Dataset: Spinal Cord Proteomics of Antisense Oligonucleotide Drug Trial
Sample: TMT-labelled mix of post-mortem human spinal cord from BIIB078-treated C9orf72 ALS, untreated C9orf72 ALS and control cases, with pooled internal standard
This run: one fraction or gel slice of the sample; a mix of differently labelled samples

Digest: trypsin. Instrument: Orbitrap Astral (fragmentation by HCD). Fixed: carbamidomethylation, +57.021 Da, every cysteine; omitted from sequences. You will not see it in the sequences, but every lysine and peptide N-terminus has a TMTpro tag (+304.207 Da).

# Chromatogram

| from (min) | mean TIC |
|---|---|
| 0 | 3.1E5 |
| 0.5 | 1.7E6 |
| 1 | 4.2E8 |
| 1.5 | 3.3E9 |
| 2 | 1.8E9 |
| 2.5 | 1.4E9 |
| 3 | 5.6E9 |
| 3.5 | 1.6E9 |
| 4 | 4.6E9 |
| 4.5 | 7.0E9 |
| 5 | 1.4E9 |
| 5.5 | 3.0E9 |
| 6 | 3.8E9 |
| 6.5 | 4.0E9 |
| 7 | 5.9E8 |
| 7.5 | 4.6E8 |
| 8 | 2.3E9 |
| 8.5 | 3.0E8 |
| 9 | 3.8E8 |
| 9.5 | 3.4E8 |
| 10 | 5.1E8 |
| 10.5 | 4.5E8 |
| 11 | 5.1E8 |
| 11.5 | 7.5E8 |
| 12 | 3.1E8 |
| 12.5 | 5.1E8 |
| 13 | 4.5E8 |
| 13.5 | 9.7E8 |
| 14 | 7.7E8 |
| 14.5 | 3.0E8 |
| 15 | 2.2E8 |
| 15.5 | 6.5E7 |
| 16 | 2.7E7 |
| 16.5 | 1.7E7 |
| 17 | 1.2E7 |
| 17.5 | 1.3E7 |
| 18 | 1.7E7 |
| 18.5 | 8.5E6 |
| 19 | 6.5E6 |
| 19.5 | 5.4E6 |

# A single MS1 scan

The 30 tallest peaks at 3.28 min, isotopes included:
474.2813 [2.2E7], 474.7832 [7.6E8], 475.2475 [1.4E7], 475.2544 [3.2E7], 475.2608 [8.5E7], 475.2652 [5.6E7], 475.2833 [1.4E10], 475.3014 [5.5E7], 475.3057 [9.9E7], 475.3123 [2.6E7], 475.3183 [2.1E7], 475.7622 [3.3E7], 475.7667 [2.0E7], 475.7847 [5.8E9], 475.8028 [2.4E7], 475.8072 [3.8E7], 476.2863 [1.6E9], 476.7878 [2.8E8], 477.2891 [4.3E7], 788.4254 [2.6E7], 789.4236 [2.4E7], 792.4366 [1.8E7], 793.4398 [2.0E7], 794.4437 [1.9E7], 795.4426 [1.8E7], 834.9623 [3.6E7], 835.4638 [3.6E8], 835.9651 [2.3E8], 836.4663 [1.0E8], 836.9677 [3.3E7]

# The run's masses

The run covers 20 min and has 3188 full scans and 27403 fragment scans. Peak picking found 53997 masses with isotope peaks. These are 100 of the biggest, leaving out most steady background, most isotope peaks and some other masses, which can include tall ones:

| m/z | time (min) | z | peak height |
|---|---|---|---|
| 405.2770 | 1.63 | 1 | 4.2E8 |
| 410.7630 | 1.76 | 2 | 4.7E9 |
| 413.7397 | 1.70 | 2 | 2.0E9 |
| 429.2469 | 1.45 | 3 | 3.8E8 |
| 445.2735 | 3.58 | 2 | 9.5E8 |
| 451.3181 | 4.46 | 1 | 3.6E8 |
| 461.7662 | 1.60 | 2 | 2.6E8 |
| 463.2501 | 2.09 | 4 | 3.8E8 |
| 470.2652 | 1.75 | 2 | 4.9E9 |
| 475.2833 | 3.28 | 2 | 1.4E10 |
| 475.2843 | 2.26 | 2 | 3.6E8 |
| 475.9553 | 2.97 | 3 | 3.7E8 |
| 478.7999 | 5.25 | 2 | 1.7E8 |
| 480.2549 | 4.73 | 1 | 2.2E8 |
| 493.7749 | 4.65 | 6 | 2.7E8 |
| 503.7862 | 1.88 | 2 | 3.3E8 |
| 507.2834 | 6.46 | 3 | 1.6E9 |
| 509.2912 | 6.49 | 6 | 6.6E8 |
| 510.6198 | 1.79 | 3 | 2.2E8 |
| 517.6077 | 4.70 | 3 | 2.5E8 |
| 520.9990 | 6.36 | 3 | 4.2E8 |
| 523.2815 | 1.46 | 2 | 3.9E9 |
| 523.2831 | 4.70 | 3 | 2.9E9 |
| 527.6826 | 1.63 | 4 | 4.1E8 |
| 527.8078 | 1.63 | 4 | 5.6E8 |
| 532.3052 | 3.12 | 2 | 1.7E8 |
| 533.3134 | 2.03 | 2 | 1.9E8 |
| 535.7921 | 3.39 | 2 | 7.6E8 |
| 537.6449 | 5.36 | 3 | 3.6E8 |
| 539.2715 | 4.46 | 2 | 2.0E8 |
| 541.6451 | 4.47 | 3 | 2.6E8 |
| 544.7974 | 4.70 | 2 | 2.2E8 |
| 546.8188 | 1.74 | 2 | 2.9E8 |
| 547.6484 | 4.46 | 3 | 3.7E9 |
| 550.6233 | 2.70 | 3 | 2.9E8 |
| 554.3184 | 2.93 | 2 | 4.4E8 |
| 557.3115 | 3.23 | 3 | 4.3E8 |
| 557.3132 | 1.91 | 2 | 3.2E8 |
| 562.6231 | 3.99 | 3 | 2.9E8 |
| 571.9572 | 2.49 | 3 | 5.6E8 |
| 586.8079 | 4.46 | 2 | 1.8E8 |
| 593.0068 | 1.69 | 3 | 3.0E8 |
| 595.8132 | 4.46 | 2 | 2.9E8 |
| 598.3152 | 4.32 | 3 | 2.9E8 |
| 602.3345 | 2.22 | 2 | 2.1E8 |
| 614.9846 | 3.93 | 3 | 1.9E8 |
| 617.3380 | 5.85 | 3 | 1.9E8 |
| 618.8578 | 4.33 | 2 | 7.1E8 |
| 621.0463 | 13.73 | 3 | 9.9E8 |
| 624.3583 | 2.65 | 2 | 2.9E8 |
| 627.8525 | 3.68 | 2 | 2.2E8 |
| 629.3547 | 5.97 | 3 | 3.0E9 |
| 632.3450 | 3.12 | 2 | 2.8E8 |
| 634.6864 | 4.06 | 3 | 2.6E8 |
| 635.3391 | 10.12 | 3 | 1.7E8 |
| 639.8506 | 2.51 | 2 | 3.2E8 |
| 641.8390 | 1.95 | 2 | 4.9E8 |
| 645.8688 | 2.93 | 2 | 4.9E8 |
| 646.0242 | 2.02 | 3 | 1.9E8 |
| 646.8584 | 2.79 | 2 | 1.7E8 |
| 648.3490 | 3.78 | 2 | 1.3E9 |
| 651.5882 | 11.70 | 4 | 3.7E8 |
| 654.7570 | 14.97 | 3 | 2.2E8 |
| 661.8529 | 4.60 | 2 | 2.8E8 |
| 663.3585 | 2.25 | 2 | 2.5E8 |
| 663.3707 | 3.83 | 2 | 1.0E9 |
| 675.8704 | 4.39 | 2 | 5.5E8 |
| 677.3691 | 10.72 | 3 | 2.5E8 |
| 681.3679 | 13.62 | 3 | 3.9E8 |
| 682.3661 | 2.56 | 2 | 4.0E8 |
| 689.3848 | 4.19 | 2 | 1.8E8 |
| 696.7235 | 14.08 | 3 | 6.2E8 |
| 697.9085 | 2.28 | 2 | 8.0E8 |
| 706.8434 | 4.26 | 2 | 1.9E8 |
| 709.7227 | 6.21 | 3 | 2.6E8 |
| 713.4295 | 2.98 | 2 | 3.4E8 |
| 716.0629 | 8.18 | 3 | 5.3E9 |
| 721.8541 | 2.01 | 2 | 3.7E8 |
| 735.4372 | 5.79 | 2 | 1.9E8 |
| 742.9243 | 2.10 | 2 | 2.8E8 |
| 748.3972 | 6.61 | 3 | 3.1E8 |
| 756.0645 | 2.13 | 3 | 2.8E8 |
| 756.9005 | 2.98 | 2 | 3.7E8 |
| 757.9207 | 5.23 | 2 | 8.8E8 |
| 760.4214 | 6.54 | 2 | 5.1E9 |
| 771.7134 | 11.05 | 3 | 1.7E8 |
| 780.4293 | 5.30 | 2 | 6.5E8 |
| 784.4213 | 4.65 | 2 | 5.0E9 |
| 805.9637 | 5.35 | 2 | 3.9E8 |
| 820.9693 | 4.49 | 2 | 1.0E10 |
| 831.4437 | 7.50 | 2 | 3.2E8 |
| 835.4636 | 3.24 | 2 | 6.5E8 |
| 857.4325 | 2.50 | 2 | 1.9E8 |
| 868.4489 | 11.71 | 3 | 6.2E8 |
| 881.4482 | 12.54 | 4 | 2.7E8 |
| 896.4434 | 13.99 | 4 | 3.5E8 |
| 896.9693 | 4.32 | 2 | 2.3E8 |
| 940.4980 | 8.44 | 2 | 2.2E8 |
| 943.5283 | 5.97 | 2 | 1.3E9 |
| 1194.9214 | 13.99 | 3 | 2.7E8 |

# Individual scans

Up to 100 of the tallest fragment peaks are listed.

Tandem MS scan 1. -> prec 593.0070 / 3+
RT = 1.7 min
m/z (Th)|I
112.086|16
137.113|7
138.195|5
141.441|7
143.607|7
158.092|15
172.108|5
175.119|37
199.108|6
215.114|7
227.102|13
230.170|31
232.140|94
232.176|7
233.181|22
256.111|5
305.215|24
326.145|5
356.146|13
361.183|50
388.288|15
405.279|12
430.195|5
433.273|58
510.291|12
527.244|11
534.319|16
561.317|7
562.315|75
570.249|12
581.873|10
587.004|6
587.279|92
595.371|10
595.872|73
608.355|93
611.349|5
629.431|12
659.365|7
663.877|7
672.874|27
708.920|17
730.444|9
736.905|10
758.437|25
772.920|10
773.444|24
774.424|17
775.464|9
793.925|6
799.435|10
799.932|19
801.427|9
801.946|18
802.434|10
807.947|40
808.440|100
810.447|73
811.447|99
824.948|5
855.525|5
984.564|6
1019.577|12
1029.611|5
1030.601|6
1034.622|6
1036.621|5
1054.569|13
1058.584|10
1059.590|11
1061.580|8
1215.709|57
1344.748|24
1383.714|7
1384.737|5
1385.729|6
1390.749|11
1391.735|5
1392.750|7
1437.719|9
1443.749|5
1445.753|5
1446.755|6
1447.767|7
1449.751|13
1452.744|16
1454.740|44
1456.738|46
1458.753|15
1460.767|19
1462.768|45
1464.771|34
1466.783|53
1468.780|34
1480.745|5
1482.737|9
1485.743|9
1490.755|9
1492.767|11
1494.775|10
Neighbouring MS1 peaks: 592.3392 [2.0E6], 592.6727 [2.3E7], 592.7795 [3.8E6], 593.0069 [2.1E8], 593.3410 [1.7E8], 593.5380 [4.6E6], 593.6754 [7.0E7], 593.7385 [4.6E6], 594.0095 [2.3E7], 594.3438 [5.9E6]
Proposed peptide: QEPVKPEEGR, 99%
From: Transforming protein RhoA (RHOA, P61586)
What each peak is:
  232.140 y2
  608.355 y8++
  587.279 y5
  562.315 b2
  595.872 b5++
  433.273 b1
  1215.709 y8
  361.183 y3
  175.119 y1
  672.874 y9++
  758.437 b4
  1344.748 y9
  773.444 b8++
  305.215 tag ion
  801.946 b9++
  708.920 b7++
  534.319 a2
  112.086 imm(R-NH3)
  158.092 y1-NH3
  356.146 internal-PEE
  227.102 internal-EP
  405.279 a1
  570.249 y5-NH3
  510.291 y6++
  1019.577 y6
  629.431 internal-PVK
  730.444 a4
  215.114 y2-NH3
  663.877 y9-H2O++
  659.365 b3
  587.004 precursor-H2O+++
  199.108 internal-EP-CO
  984.564 internal-PVKPEE
  855.525 internal-PVKPE

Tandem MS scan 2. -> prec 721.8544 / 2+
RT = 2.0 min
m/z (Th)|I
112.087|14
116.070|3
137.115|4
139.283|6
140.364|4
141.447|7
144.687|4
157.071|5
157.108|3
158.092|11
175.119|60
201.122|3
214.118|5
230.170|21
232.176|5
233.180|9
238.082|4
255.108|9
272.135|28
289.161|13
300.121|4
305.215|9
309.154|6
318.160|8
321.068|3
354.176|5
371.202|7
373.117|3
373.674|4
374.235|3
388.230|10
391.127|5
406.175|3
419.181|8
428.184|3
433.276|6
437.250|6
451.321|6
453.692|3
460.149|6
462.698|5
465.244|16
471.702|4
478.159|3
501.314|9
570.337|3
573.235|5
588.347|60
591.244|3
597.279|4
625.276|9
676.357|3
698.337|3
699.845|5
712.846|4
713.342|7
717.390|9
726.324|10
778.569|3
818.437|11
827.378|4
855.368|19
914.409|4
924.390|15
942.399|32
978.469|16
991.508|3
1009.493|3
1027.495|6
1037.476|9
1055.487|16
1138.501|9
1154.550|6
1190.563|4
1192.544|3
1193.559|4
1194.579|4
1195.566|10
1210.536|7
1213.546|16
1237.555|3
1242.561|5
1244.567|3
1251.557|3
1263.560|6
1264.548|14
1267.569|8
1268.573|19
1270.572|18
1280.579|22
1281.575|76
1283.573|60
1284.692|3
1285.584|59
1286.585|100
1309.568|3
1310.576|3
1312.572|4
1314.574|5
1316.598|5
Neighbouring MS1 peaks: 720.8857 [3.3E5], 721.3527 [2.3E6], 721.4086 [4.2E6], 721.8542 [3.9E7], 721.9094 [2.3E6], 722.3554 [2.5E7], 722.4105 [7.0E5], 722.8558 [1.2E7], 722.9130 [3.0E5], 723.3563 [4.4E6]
Proposed peptide: CCTESLVNR, 99%
From: Albumin (ALB, P02768)
What each peak is:
  588.347 y5
  175.119 y1
  942.399 b5
  272.135 y2-NH3
  855.368 b4
  465.244 b1
  978.469 y8
  1055.487 b6
  924.390 b5-H2O
  112.087 imm(R-NH3)
  289.161 y2
  158.092 y1-NH3
  818.437 y7
  726.324 b3
  388.230 y3
  717.390 y6
  305.215 tag ion
  625.276 b2
  501.314 y4
  1037.476 b6-H2O
  713.342 precursor-NH3++
  371.202 y3-NH3
  1154.550 b7
  437.250 a1
  1027.495 a6
  391.127 internal-CTE
  914.409 a5
  597.279 a2
  712.846 precursor-H2O++
  1251.557 b8-NH3
  570.337 y5-H2O
  157.108 y1-H2O
  373.117 internal-CTE-H2O
  478.159 internal-CTES

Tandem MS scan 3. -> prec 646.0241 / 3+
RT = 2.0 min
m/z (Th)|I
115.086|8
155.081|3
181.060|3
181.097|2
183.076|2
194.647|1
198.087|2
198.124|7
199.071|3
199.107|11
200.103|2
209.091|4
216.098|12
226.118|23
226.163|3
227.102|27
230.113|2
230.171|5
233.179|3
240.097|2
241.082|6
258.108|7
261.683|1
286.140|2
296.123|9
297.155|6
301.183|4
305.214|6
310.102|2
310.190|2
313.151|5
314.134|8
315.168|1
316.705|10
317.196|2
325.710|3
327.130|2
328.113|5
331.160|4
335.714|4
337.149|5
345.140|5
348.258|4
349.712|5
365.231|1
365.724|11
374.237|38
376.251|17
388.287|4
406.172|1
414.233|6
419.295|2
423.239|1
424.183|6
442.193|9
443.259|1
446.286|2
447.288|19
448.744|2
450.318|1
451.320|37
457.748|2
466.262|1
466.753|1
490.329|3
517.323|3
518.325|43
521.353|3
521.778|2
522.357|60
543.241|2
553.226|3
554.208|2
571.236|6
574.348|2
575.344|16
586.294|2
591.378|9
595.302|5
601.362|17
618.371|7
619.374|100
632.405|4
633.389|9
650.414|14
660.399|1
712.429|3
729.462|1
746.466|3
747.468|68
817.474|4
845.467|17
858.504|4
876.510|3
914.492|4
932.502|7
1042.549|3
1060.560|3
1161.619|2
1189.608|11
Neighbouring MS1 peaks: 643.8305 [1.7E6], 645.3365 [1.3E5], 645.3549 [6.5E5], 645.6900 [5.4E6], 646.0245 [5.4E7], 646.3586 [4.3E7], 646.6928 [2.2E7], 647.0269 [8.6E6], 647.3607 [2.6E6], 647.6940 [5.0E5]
Proposed peptide: AAATPESQEPQAK, 99%
From: MARCKS-related protein (MARCKSL1, P49006)
What each peak is:
  619.374 b4
  747.468 y4
  522.357 y2
  518.325 b3
  374.237 y4++
  451.320 y1
  227.102 internal-PE
  226.118 internal-PQ
  447.288 b2
  601.362 b4-H2O
  376.251 b1
  845.467 b6
  650.414 y3
  216.098 internal-SQ
  199.107 internal-TP
  1189.608 b9
  365.724 y4-NH3++
  633.389 y3-NH3
  296.123 internal-PES-H2O
  591.378 a4
  442.193 internal-PESQ
  314.134 internal-PES
  932.502 b7
  258.108 internal-QE
  198.124 internal-PQ-CO
  571.236 internal-PESQE
  297.155 internal-PQA
  305.214 tag ion
  345.140 internal-ESQ
  209.091 internal-PE-H2O
  817.474 a6
  914.492 b7-H2O
  632.405 y3-H2O
  348.258 a1
  858.504 y5-H2O
  1060.560 b8
  876.510 y5
  325.710 y3++
  490.329 a3
  1042.549 b8-H2O
  226.163 y1++
  240.097 internal-QE-H2O
  181.097 internal-TP-H2O
  198.087 internal-SQ-H2O
  419.295 a2
  230.113 internal-QE-CO
  317.196 y3-NH3++
  200.103 internal-QA
  327.130 internal-ESQ-H2O
  729.462 y4-H2O
  261.683 y2++

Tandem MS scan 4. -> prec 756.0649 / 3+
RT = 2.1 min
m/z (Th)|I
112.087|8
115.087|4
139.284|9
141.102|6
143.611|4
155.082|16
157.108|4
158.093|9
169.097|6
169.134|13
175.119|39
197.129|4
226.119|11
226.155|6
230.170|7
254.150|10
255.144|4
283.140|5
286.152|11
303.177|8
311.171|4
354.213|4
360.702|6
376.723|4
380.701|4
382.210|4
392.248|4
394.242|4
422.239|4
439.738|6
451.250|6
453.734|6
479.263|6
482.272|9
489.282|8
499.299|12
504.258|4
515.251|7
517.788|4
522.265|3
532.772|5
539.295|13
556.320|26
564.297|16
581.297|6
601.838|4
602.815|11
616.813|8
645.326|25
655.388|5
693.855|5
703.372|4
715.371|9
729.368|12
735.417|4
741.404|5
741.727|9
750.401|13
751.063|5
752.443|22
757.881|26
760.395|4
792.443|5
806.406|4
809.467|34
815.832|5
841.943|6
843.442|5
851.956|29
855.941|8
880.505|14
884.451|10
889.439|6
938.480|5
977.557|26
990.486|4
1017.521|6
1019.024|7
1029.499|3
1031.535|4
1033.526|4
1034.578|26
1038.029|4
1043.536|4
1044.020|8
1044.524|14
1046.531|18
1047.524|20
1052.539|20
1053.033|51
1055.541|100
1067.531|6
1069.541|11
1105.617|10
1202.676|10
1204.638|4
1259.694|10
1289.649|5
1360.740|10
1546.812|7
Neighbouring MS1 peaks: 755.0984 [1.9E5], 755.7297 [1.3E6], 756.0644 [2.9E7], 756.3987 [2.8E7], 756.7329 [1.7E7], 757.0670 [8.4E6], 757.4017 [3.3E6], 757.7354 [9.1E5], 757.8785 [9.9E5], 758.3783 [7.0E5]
Proposed peptide: SGDRGETGPAGPAGPVGPVGAR, 99%
From: Collagen alpha-1(I) chain (COL1A1, P02452)
What each peak is:
  175.119 y1
  809.467 y9
  851.956 y19++
  1034.578 y12
  757.881 b14++
  977.557 y11
  556.320 y6
  645.326 b11++
  752.443 y8
  1046.531 b21++
  155.082 internal-GP
  564.297 b3
  880.505 y10
  169.134 internal-PV-CO
  539.295 y6-NH3
  750.401 precursor-NH3+++
  729.368 b13++
  499.299 y5
  226.119 internal-GPA
  286.152 y3-NH3
  1105.617 y13
  1202.676 y14
  1360.740 y16
  254.150 internal-GPV
  1259.694 y15
  884.451 b17++
  482.272 y5-NH3
  158.093 y1-NH3
  112.087 imm(R-NH3)
  616.813 b10++
  855.941 b16++
  303.177 y3
  489.282 y11++
  1546.812 y18
  581.297 b9++
  889.439 b6-NH3
  360.702 b4++
  453.734 b6++
  141.102 internal-PA-CO
  169.097 internal-PA
  479.263 internal-PAGPVG
  693.855 b12++
  655.388 y7
  792.443 y9-NH3
  532.772 b8++
  1289.649 b11
  283.140 internal-GPAG
  843.442 y19-NH3++
  422.239 internal-PAGPV
  517.788 y12++
  601.838 y14++
  806.406 b15++
  990.486 b7-NH3
  760.395 b5-NH3
  703.372 b4-NH3
  376.723 y8++
  157.108 y1-H2O
  197.129 internal-PV
  392.248 b1
  311.171 internal-GPVG
  504.258 b7++
  735.417 y8-NH3
  1038.029 b21-NH3++
  380.701 b5-NH3++

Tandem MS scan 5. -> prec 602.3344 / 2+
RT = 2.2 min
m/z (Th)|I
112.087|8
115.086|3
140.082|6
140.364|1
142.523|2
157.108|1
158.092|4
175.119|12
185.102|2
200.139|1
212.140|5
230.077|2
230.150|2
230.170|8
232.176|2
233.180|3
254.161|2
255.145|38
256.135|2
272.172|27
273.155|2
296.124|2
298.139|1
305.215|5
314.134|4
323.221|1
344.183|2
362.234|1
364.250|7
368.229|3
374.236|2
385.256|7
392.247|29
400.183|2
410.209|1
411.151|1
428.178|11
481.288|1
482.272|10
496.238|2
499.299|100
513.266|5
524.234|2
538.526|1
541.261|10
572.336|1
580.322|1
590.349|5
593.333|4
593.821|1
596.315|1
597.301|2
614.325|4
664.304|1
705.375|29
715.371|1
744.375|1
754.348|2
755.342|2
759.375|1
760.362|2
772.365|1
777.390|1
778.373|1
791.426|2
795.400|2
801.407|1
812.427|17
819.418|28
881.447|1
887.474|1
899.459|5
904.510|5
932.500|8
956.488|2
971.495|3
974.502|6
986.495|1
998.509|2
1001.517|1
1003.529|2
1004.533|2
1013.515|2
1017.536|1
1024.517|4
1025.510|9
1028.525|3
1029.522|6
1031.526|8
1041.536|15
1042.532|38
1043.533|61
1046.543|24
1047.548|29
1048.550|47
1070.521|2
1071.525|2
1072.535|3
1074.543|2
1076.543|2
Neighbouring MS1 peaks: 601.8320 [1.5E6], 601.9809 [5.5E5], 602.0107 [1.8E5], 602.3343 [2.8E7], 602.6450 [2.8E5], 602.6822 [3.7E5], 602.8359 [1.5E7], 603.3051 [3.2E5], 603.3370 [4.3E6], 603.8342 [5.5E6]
Proposed peptide: SPTDNLPR, 99%
From: 2',3'-cyclic-nucleotide 3'-phosphodiesterase (CNP, P09543)
What each peak is:
  499.299 y4
  255.145 y2-NH3
  392.247 b1
  705.375 b4
  819.418 b5
  272.172 y2
  812.427 y7
  175.119 y1
  428.178 internal-PTDN
  482.272 y4-NH3
  541.261 internal-PTDNL
  932.500 b6
  112.087 imm(R-NH3)
  364.250 a1
  385.256 y3
  305.215 tag ion
  904.510 a6
  590.349 b3
  614.325 y5
  314.134 internal-PTD
  158.092 y1-NH3
  593.333 precursor-H2O++
  368.229 y3-NH3
  795.400 y7-NH3
  254.161 y2-H2O
  791.426 a5
  230.077 internal-DN
  296.124 internal-PTD-H2O
  597.301 y5-NH3
  596.315 y5-H2O
  715.371 y6
  157.108 y1-H2O
  572.336 b3-H2O
  593.821 precursor-NH3++
  801.407 b5-H2O
  481.288 y4-H2O

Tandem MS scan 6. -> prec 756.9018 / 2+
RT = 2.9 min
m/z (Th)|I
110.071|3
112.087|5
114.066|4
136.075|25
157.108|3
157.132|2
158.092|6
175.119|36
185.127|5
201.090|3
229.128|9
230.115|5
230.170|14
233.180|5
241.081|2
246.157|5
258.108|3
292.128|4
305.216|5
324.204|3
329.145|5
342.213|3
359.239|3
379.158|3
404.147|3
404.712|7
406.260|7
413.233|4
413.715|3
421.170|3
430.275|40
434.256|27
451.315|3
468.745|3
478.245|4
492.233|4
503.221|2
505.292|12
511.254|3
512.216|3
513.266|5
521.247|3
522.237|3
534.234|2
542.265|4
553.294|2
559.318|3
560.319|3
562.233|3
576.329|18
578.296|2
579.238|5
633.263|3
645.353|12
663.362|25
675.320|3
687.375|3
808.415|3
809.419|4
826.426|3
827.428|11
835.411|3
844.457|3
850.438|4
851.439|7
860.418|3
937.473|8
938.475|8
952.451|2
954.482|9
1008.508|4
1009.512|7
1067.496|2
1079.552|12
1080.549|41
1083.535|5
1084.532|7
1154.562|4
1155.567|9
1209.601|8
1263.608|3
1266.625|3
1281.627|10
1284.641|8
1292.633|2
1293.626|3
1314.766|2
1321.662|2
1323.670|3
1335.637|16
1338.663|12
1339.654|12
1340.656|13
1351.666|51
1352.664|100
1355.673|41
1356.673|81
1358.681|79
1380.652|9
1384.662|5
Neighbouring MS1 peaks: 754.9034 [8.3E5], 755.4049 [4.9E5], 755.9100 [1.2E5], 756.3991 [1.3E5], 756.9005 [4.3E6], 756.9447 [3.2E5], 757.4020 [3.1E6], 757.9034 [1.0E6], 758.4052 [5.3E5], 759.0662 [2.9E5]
Proposed peptide: EAASYQEALAR, 99%
From: Glial fibrillary acidic protein (GFAP, P14136)
What each peak is:
  430.275 y4
  175.119 y1
  434.256 b1
  136.075 imm(Y)
  663.362 b4
  576.329 b3
  505.292 b2
  645.353 b4-H2O
  1079.552 y10
  954.482 b6
  229.128 y2-NH3
  938.475 y8 isotope
  937.473 y8
  406.260 a1
  1084.532 b7 isotope
  158.092 y1-NH3
  329.145 internal-QEA
  1083.535 b7
  305.216 tag ion
  246.157 y2
  230.115 internal-AAS
  112.087 imm(R-NH3)
  850.438 y7
  1154.562 b8
  1008.508 y9
  687.375 y6
  342.213 y3-NH3
  808.415 b5-H2O
  157.108 y1-H2O
  826.426 b5
  559.318 y5
  421.170 internal-YQE
  359.239 y3
  379.158 internal-SYQ
  1321.662 b10-NH3

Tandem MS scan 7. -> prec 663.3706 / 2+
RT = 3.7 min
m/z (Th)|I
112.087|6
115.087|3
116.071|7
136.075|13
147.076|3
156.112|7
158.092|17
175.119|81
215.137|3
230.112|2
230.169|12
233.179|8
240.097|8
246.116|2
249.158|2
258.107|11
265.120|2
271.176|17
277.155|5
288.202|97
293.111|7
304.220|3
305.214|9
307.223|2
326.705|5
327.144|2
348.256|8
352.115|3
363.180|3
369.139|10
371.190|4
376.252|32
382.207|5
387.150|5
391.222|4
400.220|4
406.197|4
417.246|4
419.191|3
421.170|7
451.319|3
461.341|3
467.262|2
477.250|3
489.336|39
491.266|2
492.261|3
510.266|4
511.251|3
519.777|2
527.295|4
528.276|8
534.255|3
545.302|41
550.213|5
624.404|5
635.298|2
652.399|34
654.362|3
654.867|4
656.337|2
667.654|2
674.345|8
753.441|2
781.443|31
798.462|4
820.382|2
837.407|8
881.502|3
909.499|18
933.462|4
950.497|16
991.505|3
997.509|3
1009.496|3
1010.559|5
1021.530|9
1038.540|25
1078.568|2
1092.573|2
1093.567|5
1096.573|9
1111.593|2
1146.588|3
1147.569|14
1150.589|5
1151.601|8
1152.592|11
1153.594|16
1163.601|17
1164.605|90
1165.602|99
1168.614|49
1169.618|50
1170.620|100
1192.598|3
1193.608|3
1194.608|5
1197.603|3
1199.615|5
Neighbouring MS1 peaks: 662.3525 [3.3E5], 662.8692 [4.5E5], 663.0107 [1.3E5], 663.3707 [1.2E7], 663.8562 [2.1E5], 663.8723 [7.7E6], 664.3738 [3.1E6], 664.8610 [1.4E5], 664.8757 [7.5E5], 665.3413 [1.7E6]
Proposed peptide: ALYEQEIR, 99%
From: Neurofilament light polypeptide (NEFL, P07196)
What each peak is:
  288.202 y2
  175.119 y1
  545.302 y4
  489.336 b2
  652.399 b3
  376.252 b1
  781.443 b4
  1038.540 b6
  909.499 b5
  158.092 y1-NH3
  271.176 y2-NH3
  950.497 y7
  136.075 imm(Y)
  258.107 internal-EQ
  369.139 internal-EQE-H2O
  305.214 tag ion
  528.276 y4-NH3
  348.256 a1
  240.097 internal-EQ-H2O
  837.407 y6
  674.345 y5
  421.170 internal-YEQ
  293.111 internal-YE
  112.087 imm(R-NH3)
  277.155 internal-LY
  387.150 internal-EQE
  624.404 a3
  550.213 internal-YEQE
  527.295 y4-H2O
  417.246 y3
  371.190 internal-QEI
  654.867 precursor-NH3++
  406.197 internal-LYE
  933.462 y7-NH3
  400.220 y3-NH3
  654.362 precursor-H2O++
  461.341 a2
  534.255 internal-LYEQ
  881.502 a5
  656.337 y5-H2O
  753.441 a4
  820.382 y6-NH3
  230.112 internal-EQ-CO
  265.120 internal-YE-CO
  249.158 internal-LY-CO

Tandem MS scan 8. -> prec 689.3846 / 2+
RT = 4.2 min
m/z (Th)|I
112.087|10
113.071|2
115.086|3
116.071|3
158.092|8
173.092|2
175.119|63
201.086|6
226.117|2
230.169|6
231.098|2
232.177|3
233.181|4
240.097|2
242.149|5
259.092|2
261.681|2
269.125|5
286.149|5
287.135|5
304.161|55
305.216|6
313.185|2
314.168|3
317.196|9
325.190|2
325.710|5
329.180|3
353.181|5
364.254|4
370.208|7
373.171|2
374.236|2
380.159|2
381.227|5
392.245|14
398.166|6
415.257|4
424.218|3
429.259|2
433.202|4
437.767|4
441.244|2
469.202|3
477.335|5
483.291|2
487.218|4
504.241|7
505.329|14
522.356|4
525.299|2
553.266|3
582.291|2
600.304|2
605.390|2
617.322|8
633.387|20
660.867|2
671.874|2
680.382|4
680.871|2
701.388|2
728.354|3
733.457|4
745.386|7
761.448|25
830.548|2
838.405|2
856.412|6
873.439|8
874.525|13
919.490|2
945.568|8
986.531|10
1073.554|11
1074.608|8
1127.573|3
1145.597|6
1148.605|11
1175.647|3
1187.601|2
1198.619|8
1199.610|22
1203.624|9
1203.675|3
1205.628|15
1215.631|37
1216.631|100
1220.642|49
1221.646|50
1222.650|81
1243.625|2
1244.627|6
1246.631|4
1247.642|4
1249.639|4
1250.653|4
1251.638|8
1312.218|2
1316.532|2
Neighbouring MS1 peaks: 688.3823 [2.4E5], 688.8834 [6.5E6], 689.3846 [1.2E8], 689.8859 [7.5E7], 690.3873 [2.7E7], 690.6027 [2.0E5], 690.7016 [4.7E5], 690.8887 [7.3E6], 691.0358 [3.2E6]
Proposed peptide: SLQQLAEER, 99%
From: Spectrin alpha chain, non-erythrocytic 1 (SPTAN1, Q13813)
What each peak is:
  175.119 y1
  304.161 y2
  761.448 b4
  633.387 b3
  392.245 b1
  505.329 b2
  874.525 b5
  986.531 y8
  112.087 imm(R-NH3)
  873.439 y7
  617.322 y5
  1074.608 b7
  945.568 b6
  158.092 y1-NH3
  370.208 internal-LQQ
  745.386 y6
  504.241 y4
  856.412 y7-NH3
  305.216 tag ion
  287.135 y2-NH3
  477.335 a2
  286.149 y2-H2O
  364.254 a1
  487.218 y4-NH3
  680.382 precursor-H2O++
  433.202 y3
  728.354 y6-NH3
  314.168 internal-LAE
  600.304 y5-NH3
  680.871 precursor-NH3++
  483.291 internal-LQQL
  313.185 internal-QLA
  605.390 a3
  441.244 internal-QQLA

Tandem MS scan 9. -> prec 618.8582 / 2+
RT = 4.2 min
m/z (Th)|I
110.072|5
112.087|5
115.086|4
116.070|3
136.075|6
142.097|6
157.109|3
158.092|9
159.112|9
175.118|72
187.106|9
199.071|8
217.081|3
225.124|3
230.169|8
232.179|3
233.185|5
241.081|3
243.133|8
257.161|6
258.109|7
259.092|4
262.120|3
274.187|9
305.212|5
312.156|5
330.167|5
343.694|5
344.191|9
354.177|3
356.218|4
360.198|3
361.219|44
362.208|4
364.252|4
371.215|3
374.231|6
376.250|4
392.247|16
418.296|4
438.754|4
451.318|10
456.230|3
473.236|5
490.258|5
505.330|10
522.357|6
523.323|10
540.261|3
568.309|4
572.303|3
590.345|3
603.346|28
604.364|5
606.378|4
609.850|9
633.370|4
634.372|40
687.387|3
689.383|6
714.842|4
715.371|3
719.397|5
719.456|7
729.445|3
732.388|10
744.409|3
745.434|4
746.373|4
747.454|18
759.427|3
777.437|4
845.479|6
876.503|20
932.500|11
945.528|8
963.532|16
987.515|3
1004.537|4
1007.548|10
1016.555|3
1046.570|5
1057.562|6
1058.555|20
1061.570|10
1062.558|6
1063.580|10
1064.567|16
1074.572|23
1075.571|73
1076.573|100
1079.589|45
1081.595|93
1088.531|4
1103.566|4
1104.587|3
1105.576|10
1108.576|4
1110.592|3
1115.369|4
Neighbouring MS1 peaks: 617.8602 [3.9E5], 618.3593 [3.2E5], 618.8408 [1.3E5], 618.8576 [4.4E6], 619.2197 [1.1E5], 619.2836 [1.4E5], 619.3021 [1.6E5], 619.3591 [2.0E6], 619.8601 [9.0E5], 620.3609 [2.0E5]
Proposed peptide: SIELESVR, 99%
From: Neurofilament medium polypeptide (NEFM, P07197)
What each peak is:
  175.118 y1
  361.219 y3
  634.372 b3
  603.346 y5
  876.503 b5
  747.454 b4
  392.247 b1
  963.532 b6
  732.388 y6
  505.330 b2
  344.191 y3-NH3
  158.092 y1-NH3
  609.850 precursor-H2O++
  274.187 y2
  945.528 b6-H2O
  719.456 a4
  845.479 y7
  257.161 y2-NH3
  490.258 y4
  112.087 imm(R-NH3)
  473.236 y4-NH3
  330.167 internal-LES
  312.156 internal-LES-H2O
  305.212 tag ion
  606.378 a3
  356.218 internal-IEL
  364.252 a1
  157.109 y1-H2O
  729.445 b4-H2O

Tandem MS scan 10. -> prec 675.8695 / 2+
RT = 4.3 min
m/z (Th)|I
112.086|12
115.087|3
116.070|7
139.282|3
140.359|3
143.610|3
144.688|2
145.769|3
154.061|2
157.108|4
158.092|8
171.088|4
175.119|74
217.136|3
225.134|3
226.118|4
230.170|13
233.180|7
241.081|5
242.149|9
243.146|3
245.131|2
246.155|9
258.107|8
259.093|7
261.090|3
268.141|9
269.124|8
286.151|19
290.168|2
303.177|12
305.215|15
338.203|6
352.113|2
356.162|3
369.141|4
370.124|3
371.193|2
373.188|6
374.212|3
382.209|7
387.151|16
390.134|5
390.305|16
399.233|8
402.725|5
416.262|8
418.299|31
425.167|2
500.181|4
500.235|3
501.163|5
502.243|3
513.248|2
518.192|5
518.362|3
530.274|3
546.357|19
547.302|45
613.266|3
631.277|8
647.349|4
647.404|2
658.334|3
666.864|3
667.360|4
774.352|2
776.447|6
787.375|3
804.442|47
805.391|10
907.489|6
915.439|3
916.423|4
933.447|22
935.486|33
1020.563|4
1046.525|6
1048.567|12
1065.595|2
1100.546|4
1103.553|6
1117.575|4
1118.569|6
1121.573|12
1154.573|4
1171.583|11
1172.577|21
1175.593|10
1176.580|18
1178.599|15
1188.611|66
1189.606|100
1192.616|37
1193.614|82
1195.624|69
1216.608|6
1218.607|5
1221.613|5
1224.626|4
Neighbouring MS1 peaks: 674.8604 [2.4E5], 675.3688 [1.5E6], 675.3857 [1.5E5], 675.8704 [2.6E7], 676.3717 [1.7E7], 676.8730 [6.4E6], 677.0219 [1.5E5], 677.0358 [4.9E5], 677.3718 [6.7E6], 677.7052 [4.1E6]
Proposed peptide: LQEEMLQR, 99%
From: Vimentin (VIM, P08670)
What each peak is:
  175.119 y1
  804.442 b4
  547.302 y4
  935.486 b5
  418.299 b1
  933.447 y7
  286.151 y2-NH3
  546.357 b2
  390.305 a1
  387.151 internal-QEE
  305.215 tag ion
  1048.567 b6
  303.177 y2
  112.086 imm(R-NH3)
  805.391 y6
  158.092 y1-NH3
  399.233 y3-NH3
  416.262 y3
  776.447 a4
  907.489 a5
  373.188 internal-MLQ
  390.134 internal-EEM
  518.192 internal-QEEM
  916.423 y7-NH3
  667.360 precursor-NH3++
  157.108 y1-H2O
  369.141 internal-QEE-H2O
  658.334 y5-H2O
  915.439 y7-H2O
  666.864 precursor-H2O++
  530.274 y4-NH3
  518.362 a2
  787.375 y6-H2O
  647.404 a3

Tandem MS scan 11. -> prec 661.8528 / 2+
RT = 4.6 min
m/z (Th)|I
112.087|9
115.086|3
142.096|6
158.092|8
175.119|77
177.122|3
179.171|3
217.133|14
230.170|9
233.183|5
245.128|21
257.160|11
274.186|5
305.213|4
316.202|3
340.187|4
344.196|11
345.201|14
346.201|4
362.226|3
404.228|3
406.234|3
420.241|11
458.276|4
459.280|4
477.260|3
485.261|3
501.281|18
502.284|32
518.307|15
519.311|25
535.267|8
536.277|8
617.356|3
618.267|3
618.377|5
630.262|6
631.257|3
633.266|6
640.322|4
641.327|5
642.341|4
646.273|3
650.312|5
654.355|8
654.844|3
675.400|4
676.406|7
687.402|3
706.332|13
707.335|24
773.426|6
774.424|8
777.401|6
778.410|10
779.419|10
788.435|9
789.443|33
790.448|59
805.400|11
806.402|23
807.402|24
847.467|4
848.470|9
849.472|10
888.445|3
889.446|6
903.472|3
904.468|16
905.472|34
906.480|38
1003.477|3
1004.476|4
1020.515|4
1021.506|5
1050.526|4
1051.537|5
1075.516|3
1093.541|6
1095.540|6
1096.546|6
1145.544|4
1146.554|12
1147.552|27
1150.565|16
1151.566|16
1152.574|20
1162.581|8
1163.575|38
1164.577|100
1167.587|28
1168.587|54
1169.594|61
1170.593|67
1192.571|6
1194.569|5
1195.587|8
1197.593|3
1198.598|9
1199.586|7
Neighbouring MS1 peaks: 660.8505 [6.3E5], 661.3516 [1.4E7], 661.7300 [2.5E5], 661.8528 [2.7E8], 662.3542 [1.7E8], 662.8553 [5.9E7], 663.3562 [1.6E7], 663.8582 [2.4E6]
Proposed peptide: DDNGVPFVR, 90%
From: Fructose-bisphosphate aldolase C (ALDOC, P09972)
What each peak is:
  175.119 y1
  501.281 y4-NH3
  518.307 y4
  706.332 b4
  257.160 y2-NH3
  420.241 b1
  805.400 b5
  788.435 y7
  112.087 imm(R-NH3)
  535.267 b2
  158.092 y1-NH3
  777.401 a5
  274.186 y2
  305.213 tag ion
  404.228 y3-NH3
  903.472 y8

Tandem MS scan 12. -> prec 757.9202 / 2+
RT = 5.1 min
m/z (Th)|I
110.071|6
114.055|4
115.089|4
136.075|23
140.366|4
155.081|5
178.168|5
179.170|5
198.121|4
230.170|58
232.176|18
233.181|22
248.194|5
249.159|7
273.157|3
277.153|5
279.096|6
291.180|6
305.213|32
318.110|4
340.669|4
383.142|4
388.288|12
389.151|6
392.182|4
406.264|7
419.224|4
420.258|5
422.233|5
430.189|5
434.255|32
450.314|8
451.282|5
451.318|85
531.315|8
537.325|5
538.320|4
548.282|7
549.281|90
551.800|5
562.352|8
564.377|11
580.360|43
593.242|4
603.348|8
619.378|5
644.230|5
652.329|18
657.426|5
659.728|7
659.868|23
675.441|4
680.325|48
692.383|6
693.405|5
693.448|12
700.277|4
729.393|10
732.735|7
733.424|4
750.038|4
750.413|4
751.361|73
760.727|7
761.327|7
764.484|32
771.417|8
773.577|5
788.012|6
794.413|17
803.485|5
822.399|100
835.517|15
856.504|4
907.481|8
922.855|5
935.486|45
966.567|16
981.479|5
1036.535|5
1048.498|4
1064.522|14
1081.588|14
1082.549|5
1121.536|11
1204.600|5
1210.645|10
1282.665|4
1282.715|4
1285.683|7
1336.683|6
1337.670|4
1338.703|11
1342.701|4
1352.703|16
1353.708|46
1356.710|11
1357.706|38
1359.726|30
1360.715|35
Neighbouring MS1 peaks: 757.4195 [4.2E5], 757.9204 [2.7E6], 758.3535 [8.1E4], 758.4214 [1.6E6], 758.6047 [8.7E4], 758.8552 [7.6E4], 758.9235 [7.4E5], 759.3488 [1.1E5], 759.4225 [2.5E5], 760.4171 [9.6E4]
Proposed peptide: EDMAALEK, 99%
From: Tubulin alpha-1A chain (TUBA1A, Q71U36) (or a close relative)
What each peak is:
  822.399 b5
  549.281 b2
  451.318 y1
  751.361 b4
  680.325 b3
  935.486 b6
  580.360 y2
  305.213 tag ion
  434.255 b1
  764.484 y4
  652.329 a3
  966.567 y6
  835.517 y5
  1081.588 y7
  1064.522 b7
  693.448 y3
  562.352 y2-H2O
  907.481 a6
  406.264 a1
  389.151 internal-DMAA
  1036.535 a7
  675.441 y3-H2O
  318.110 internal-DMA

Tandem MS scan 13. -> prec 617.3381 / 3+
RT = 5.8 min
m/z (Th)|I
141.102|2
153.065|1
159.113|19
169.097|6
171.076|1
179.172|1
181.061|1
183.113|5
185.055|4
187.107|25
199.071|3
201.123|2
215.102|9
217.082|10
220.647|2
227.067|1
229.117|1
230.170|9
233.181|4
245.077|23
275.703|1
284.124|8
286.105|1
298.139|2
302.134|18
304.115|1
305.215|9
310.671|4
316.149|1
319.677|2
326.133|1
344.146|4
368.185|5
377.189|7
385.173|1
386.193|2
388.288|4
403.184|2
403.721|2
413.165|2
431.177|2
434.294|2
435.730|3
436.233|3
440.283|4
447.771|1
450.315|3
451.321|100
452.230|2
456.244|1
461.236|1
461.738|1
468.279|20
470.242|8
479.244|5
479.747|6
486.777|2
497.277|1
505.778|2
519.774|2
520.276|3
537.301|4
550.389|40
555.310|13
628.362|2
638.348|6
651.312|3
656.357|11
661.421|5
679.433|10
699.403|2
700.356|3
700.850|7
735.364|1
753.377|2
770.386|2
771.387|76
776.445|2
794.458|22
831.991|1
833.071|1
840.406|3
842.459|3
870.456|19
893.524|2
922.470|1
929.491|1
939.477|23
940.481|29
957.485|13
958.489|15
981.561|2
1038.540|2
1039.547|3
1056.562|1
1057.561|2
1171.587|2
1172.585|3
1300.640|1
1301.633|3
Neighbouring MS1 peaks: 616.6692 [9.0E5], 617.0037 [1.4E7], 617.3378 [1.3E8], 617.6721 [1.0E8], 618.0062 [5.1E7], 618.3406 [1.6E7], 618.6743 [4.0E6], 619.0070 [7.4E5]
Proposed peptide: YSTDVSVDEVK, 99%
From: Glutamate dehydrogenase 1, mitochondrial (GLUD1, P00367) (or a close relative)
What each peak is:
  451.321 y1
  771.387 b4
  550.389 y2
  187.107 internal-VS
  939.477 b6-H2O
  245.077 internal-DE
  794.458 y4
  468.279 b1
  159.113 internal-VS-CO
  870.456 b5
  302.134 internal-DVS
  958.489 b6 isotope
  957.485 b6
  555.310 b2
  656.357 b3
  217.082 internal-TD
  679.433 y3
  305.215 tag ion
  215.102 internal-DV
  284.124 internal-DVS-H2O
  169.097 internal-VS-H2O
  638.348 b3-H2O
  661.421 y3-H2O
  344.146 internal-VDE
  440.283 a1
  537.301 b2-H2O
  842.459 a5
  199.071 internal-TD-H2O
  753.377 b4-H2O
  431.177 internal-SVDE
  201.123 internal-EV-CO
  298.139 internal-TDV-H2O
  893.524 y5
  776.445 y4-H2O
  403.184 internal-STDV
  628.362 a3
  1038.540 b7-H2O
  434.294 y1-NH3
  1171.587 b8
  304.115 internal-STD
  326.133 internal-VDE-H2O
  286.105 internal-STD-H2O
  1300.640 b9
  227.067 internal-DE-H2O
  929.491 a6
  316.149 internal-TDV
  1056.562 b7
  229.117 internal-EV
  275.703 y2++

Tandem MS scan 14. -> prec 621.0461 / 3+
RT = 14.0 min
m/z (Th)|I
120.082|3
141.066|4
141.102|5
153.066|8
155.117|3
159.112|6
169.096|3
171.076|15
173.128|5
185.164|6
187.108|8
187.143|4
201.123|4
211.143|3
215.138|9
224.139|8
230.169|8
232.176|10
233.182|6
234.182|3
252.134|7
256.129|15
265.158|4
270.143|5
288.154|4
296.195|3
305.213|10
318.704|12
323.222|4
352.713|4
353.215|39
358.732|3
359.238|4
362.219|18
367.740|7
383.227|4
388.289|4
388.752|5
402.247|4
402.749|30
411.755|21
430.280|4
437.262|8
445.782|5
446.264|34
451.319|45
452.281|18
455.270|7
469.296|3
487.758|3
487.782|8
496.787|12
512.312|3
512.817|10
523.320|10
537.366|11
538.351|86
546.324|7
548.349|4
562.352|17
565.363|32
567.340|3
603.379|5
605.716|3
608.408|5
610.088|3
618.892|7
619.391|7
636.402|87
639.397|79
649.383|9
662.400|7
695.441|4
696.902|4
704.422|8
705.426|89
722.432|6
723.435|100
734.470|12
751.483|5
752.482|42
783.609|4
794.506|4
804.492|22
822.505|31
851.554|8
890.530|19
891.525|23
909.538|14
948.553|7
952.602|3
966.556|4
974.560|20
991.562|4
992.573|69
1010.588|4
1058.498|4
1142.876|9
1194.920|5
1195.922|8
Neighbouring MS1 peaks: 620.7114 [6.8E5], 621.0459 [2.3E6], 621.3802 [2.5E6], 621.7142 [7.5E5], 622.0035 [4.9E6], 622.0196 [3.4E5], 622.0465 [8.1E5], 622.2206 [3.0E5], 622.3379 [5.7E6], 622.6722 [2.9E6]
Proposed peptide: FLASVSTVLTSK, 99%
From: Hemoglobin subunit alpha (HBA1, P69905) (or a close relative)
What each peak is:
  723.435 b4
  705.426 y11++
  636.402 b3
  538.351 y2
  639.397 y3
  992.573 b7-H2O
  451.319 y1
  752.482 y4
  565.363 b2
  822.505 b5
  891.525 b6-H2O
  804.492 b5-H2O
  452.281 b1
  909.538 b6
  734.470 y4-H2O
  537.366 a2
  305.213 tag ion
  215.138 internal-LT
  187.108 internal-SV
  851.554 y5
  367.740 y4-H2O++
  159.112 internal-SV-CO
  270.143 internal-VST-H2O
  173.128 internal-TV-CO
  608.408 a3
  695.441 a4
  794.506 a5
  288.154 internal-VST
  1010.588 b7
  187.143 internal-LT-CO
  201.123 internal-TV
  120.082 imm(F)
  952.602 y6
  169.096 internal-SV-H2O

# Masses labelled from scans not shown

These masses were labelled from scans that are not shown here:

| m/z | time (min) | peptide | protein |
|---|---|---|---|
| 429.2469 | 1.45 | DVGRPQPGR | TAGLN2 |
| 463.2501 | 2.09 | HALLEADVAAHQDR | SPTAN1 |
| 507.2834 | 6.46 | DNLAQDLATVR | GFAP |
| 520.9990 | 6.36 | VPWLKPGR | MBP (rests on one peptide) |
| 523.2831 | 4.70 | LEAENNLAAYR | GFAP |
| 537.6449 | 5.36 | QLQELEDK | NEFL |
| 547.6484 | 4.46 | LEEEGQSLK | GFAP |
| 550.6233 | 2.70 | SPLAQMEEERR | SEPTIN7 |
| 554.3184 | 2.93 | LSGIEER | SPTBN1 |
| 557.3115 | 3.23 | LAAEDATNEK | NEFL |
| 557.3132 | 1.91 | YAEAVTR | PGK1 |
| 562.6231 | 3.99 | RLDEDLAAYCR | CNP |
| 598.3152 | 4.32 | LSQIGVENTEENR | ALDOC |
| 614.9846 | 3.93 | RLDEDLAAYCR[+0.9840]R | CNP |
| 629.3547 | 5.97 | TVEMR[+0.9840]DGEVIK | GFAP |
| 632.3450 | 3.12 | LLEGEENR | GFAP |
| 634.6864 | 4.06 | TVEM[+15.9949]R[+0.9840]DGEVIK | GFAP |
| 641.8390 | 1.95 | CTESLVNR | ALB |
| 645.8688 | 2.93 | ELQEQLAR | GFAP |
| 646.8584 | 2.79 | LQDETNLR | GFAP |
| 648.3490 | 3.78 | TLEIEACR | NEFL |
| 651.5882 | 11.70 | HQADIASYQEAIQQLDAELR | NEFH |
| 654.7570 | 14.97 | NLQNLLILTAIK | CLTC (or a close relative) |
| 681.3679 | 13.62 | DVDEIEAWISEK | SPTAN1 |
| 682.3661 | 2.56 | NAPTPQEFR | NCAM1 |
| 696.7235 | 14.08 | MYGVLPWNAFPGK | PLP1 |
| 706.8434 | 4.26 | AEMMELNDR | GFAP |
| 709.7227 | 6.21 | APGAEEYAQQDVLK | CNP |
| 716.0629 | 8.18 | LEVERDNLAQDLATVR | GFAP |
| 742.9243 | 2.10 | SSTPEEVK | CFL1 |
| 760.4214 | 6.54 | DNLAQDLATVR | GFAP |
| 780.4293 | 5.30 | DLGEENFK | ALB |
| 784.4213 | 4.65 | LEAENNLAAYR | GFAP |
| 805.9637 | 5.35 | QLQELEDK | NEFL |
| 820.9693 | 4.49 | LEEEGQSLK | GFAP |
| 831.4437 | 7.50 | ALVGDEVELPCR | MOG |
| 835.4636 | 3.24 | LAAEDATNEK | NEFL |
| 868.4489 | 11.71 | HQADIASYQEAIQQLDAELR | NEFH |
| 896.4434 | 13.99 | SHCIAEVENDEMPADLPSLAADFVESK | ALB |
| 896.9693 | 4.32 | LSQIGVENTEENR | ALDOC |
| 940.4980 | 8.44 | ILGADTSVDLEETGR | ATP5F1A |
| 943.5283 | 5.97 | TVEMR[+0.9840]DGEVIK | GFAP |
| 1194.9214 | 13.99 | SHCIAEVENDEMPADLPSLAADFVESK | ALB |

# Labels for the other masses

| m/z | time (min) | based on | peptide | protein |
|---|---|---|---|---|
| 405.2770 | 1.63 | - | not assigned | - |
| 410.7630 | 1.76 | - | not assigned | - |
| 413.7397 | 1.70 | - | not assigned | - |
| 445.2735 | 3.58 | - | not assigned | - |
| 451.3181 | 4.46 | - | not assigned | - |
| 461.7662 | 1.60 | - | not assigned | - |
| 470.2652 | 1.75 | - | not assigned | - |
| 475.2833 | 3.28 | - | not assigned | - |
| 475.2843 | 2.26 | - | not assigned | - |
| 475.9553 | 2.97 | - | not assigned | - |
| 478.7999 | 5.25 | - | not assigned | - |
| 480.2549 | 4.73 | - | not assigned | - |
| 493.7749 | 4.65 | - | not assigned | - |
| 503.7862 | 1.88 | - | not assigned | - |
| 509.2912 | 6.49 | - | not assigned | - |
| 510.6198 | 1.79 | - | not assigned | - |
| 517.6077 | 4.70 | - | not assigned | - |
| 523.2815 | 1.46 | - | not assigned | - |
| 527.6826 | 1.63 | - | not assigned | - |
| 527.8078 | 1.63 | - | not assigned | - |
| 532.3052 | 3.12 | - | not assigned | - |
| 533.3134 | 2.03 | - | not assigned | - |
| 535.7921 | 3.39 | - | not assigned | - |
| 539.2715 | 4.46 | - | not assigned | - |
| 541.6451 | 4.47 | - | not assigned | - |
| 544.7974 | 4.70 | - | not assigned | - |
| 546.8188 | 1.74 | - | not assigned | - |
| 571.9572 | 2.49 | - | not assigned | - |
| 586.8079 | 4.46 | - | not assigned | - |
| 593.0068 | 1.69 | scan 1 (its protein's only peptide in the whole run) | QEPVKPEEGR | RHOA (rests on one peptide) |
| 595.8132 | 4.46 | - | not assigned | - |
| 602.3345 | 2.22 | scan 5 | SPTDNLPR | CNP |
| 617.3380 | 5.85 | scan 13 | YSTDVSVDEVK | GLUD1 (or a close relative) |
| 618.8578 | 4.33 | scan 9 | SIELESVR | NEFM |
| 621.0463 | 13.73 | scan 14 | FLASVSTVLTSK | HBA1 (or a close relative) |
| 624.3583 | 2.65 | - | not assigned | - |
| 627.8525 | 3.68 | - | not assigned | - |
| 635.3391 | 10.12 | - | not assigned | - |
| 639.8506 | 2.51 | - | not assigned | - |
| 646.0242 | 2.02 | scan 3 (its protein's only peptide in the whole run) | AAATPESQEPQAK | MARCKSL1 (rests on one peptide) |
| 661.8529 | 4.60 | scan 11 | DDNGVPFVR | ALDOC |
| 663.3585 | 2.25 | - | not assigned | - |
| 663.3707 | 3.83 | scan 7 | ALYEQEIR | NEFL |
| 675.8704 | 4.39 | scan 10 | LQEEMLQR | VIM |
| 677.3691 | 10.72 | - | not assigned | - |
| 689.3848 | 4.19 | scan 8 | SLQQLAEER | SPTAN1 |
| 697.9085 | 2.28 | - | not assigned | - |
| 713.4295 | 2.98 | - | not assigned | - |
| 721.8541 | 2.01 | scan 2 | CCTESLVNR | ALB |
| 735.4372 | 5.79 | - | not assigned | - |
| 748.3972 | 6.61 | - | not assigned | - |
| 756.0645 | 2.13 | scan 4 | SGDRGETGPAGPAGPVGPVGAR | COL1A1 |
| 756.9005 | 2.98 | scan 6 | EAASYQEALAR | GFAP |
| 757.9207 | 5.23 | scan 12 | EDMAALEK | TUBA1A (or a close relative) |
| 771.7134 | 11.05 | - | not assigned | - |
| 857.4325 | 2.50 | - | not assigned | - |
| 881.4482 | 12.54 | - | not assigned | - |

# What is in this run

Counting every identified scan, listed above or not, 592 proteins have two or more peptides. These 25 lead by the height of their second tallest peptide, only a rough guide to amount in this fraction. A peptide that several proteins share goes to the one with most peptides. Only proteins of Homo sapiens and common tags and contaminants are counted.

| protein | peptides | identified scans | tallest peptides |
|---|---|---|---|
| Glial fibrillary acidic protein (GFAP, P14136) | 46 | 205 | 1.0E10 5.3E9 5.1E9 |
| Neurofilament light polypeptide (NEFL, P07196) | 13 | 26 | 1.3E9 1.0E9 6.5E8 |
| Albumin (ALB, P02768) | 19 | 38 | 6.5E8 4.9E8 3.7E8 |
| Spectrin alpha chain, non-erythrocytic 1 (SPTAN1, Q13813) | 27 | 43 | 3.9E8 3.8E8 1.8E8 |
| 2',3'-cyclic-nucleotide 3'-phosphodiesterase (CNP, P09543) | 9 | 20 | 2.6E9 2.9E8 2.6E8 |
| Fructose-bisphosphate aldolase C (ALDOC, P09972) | 7 | 11 | 2.9E8 2.8E8 1.4E7 |
| Hemoglobin subunit alpha (HBA1, P69905) | 8 | 29 | 9.9E8 2.6E8 1.2E8 |
| Spectrin beta chain, non-erythrocytic 1 (SPTBN1, Q01082) | 22 | 28 | 4.4E8 1.6E8 9.0E7 |
| Neurofilament heavy polypeptide (NEFH, P12036) | 15 | 33 | 6.2E8 1.4E8 7.1E7 |
| Calreticulin (CALR, P27797) | 5 | 8 | 2.8E8 1.3E8 3.4E6 |
| Plectin (PLEC, Q15149) | 32 | 51 | 1.1E8 9.3E7 6.8E7 |
| Collagen alpha-1(I) chain (COL1A1, P02452) | 9 | 16 | 2.8E8 8.9E7 1.3E7 |
| Neurofilament medium polypeptide (NEFM, P07197) | 19 | 31 | 7.1E8 8.8E7 4.1E7 |
| Annexin A5 (ANXA5, P08758) | 5 | 10 | 1.0E8 7.8E7 1.5E7 |
| Myelin proteolipid protein (PLP1, P60201) | 11 | 42 | 6.2E8 6.3E7 3.4E6 |
| Actin, cytoplasmic 2 (ACTG1, P63261) | 12 | 19 | 6.5E7 5.6E7 2.7E7 |
| Hemoglobin subunit beta (HBB, P68871) | 14 | 23 | 6.9E7 5.4E7 4.4E7 |
| Collagen alpha-2(I) chain (COL1A2, P08123) | 8 | 15 | 7.0E7 5.1E7 1.7E7 |
| Neuroblast differentiation-associated protein AHNAK (AHNAK, Q09666) | 22 | 33 | 5.8E7 4.9E7 3.6E7 |
| Annexin A6 (ANXA6, P08133) | 10 | 17 | 8.5E7 4.2E7 4.5E6 |
| Cofilin-1 (CFL1, P23528) | 8 | 9 | 2.8E8 4.2E7 4.0E7 |
| Clathrin heavy chain 1 (CLTC, Q00610) | 7 | 19 | 2.2E8 4.1E7 3.2E6 |
| Sodium/potassium-transporting ATPase subunit alpha-2 (ATP1A2, P50993) | 6 | 12 | 6.3E7 4.1E7 3.7E6 |
| Alpha-enolase (ENO1, P06733) | 6 | 12 | 1.6E9 3.6E7 2.4E6 |
| Filamin-A (FLNA, P21333) | 8 | 13 | 7.0E7 2.9E7 1.6E6 |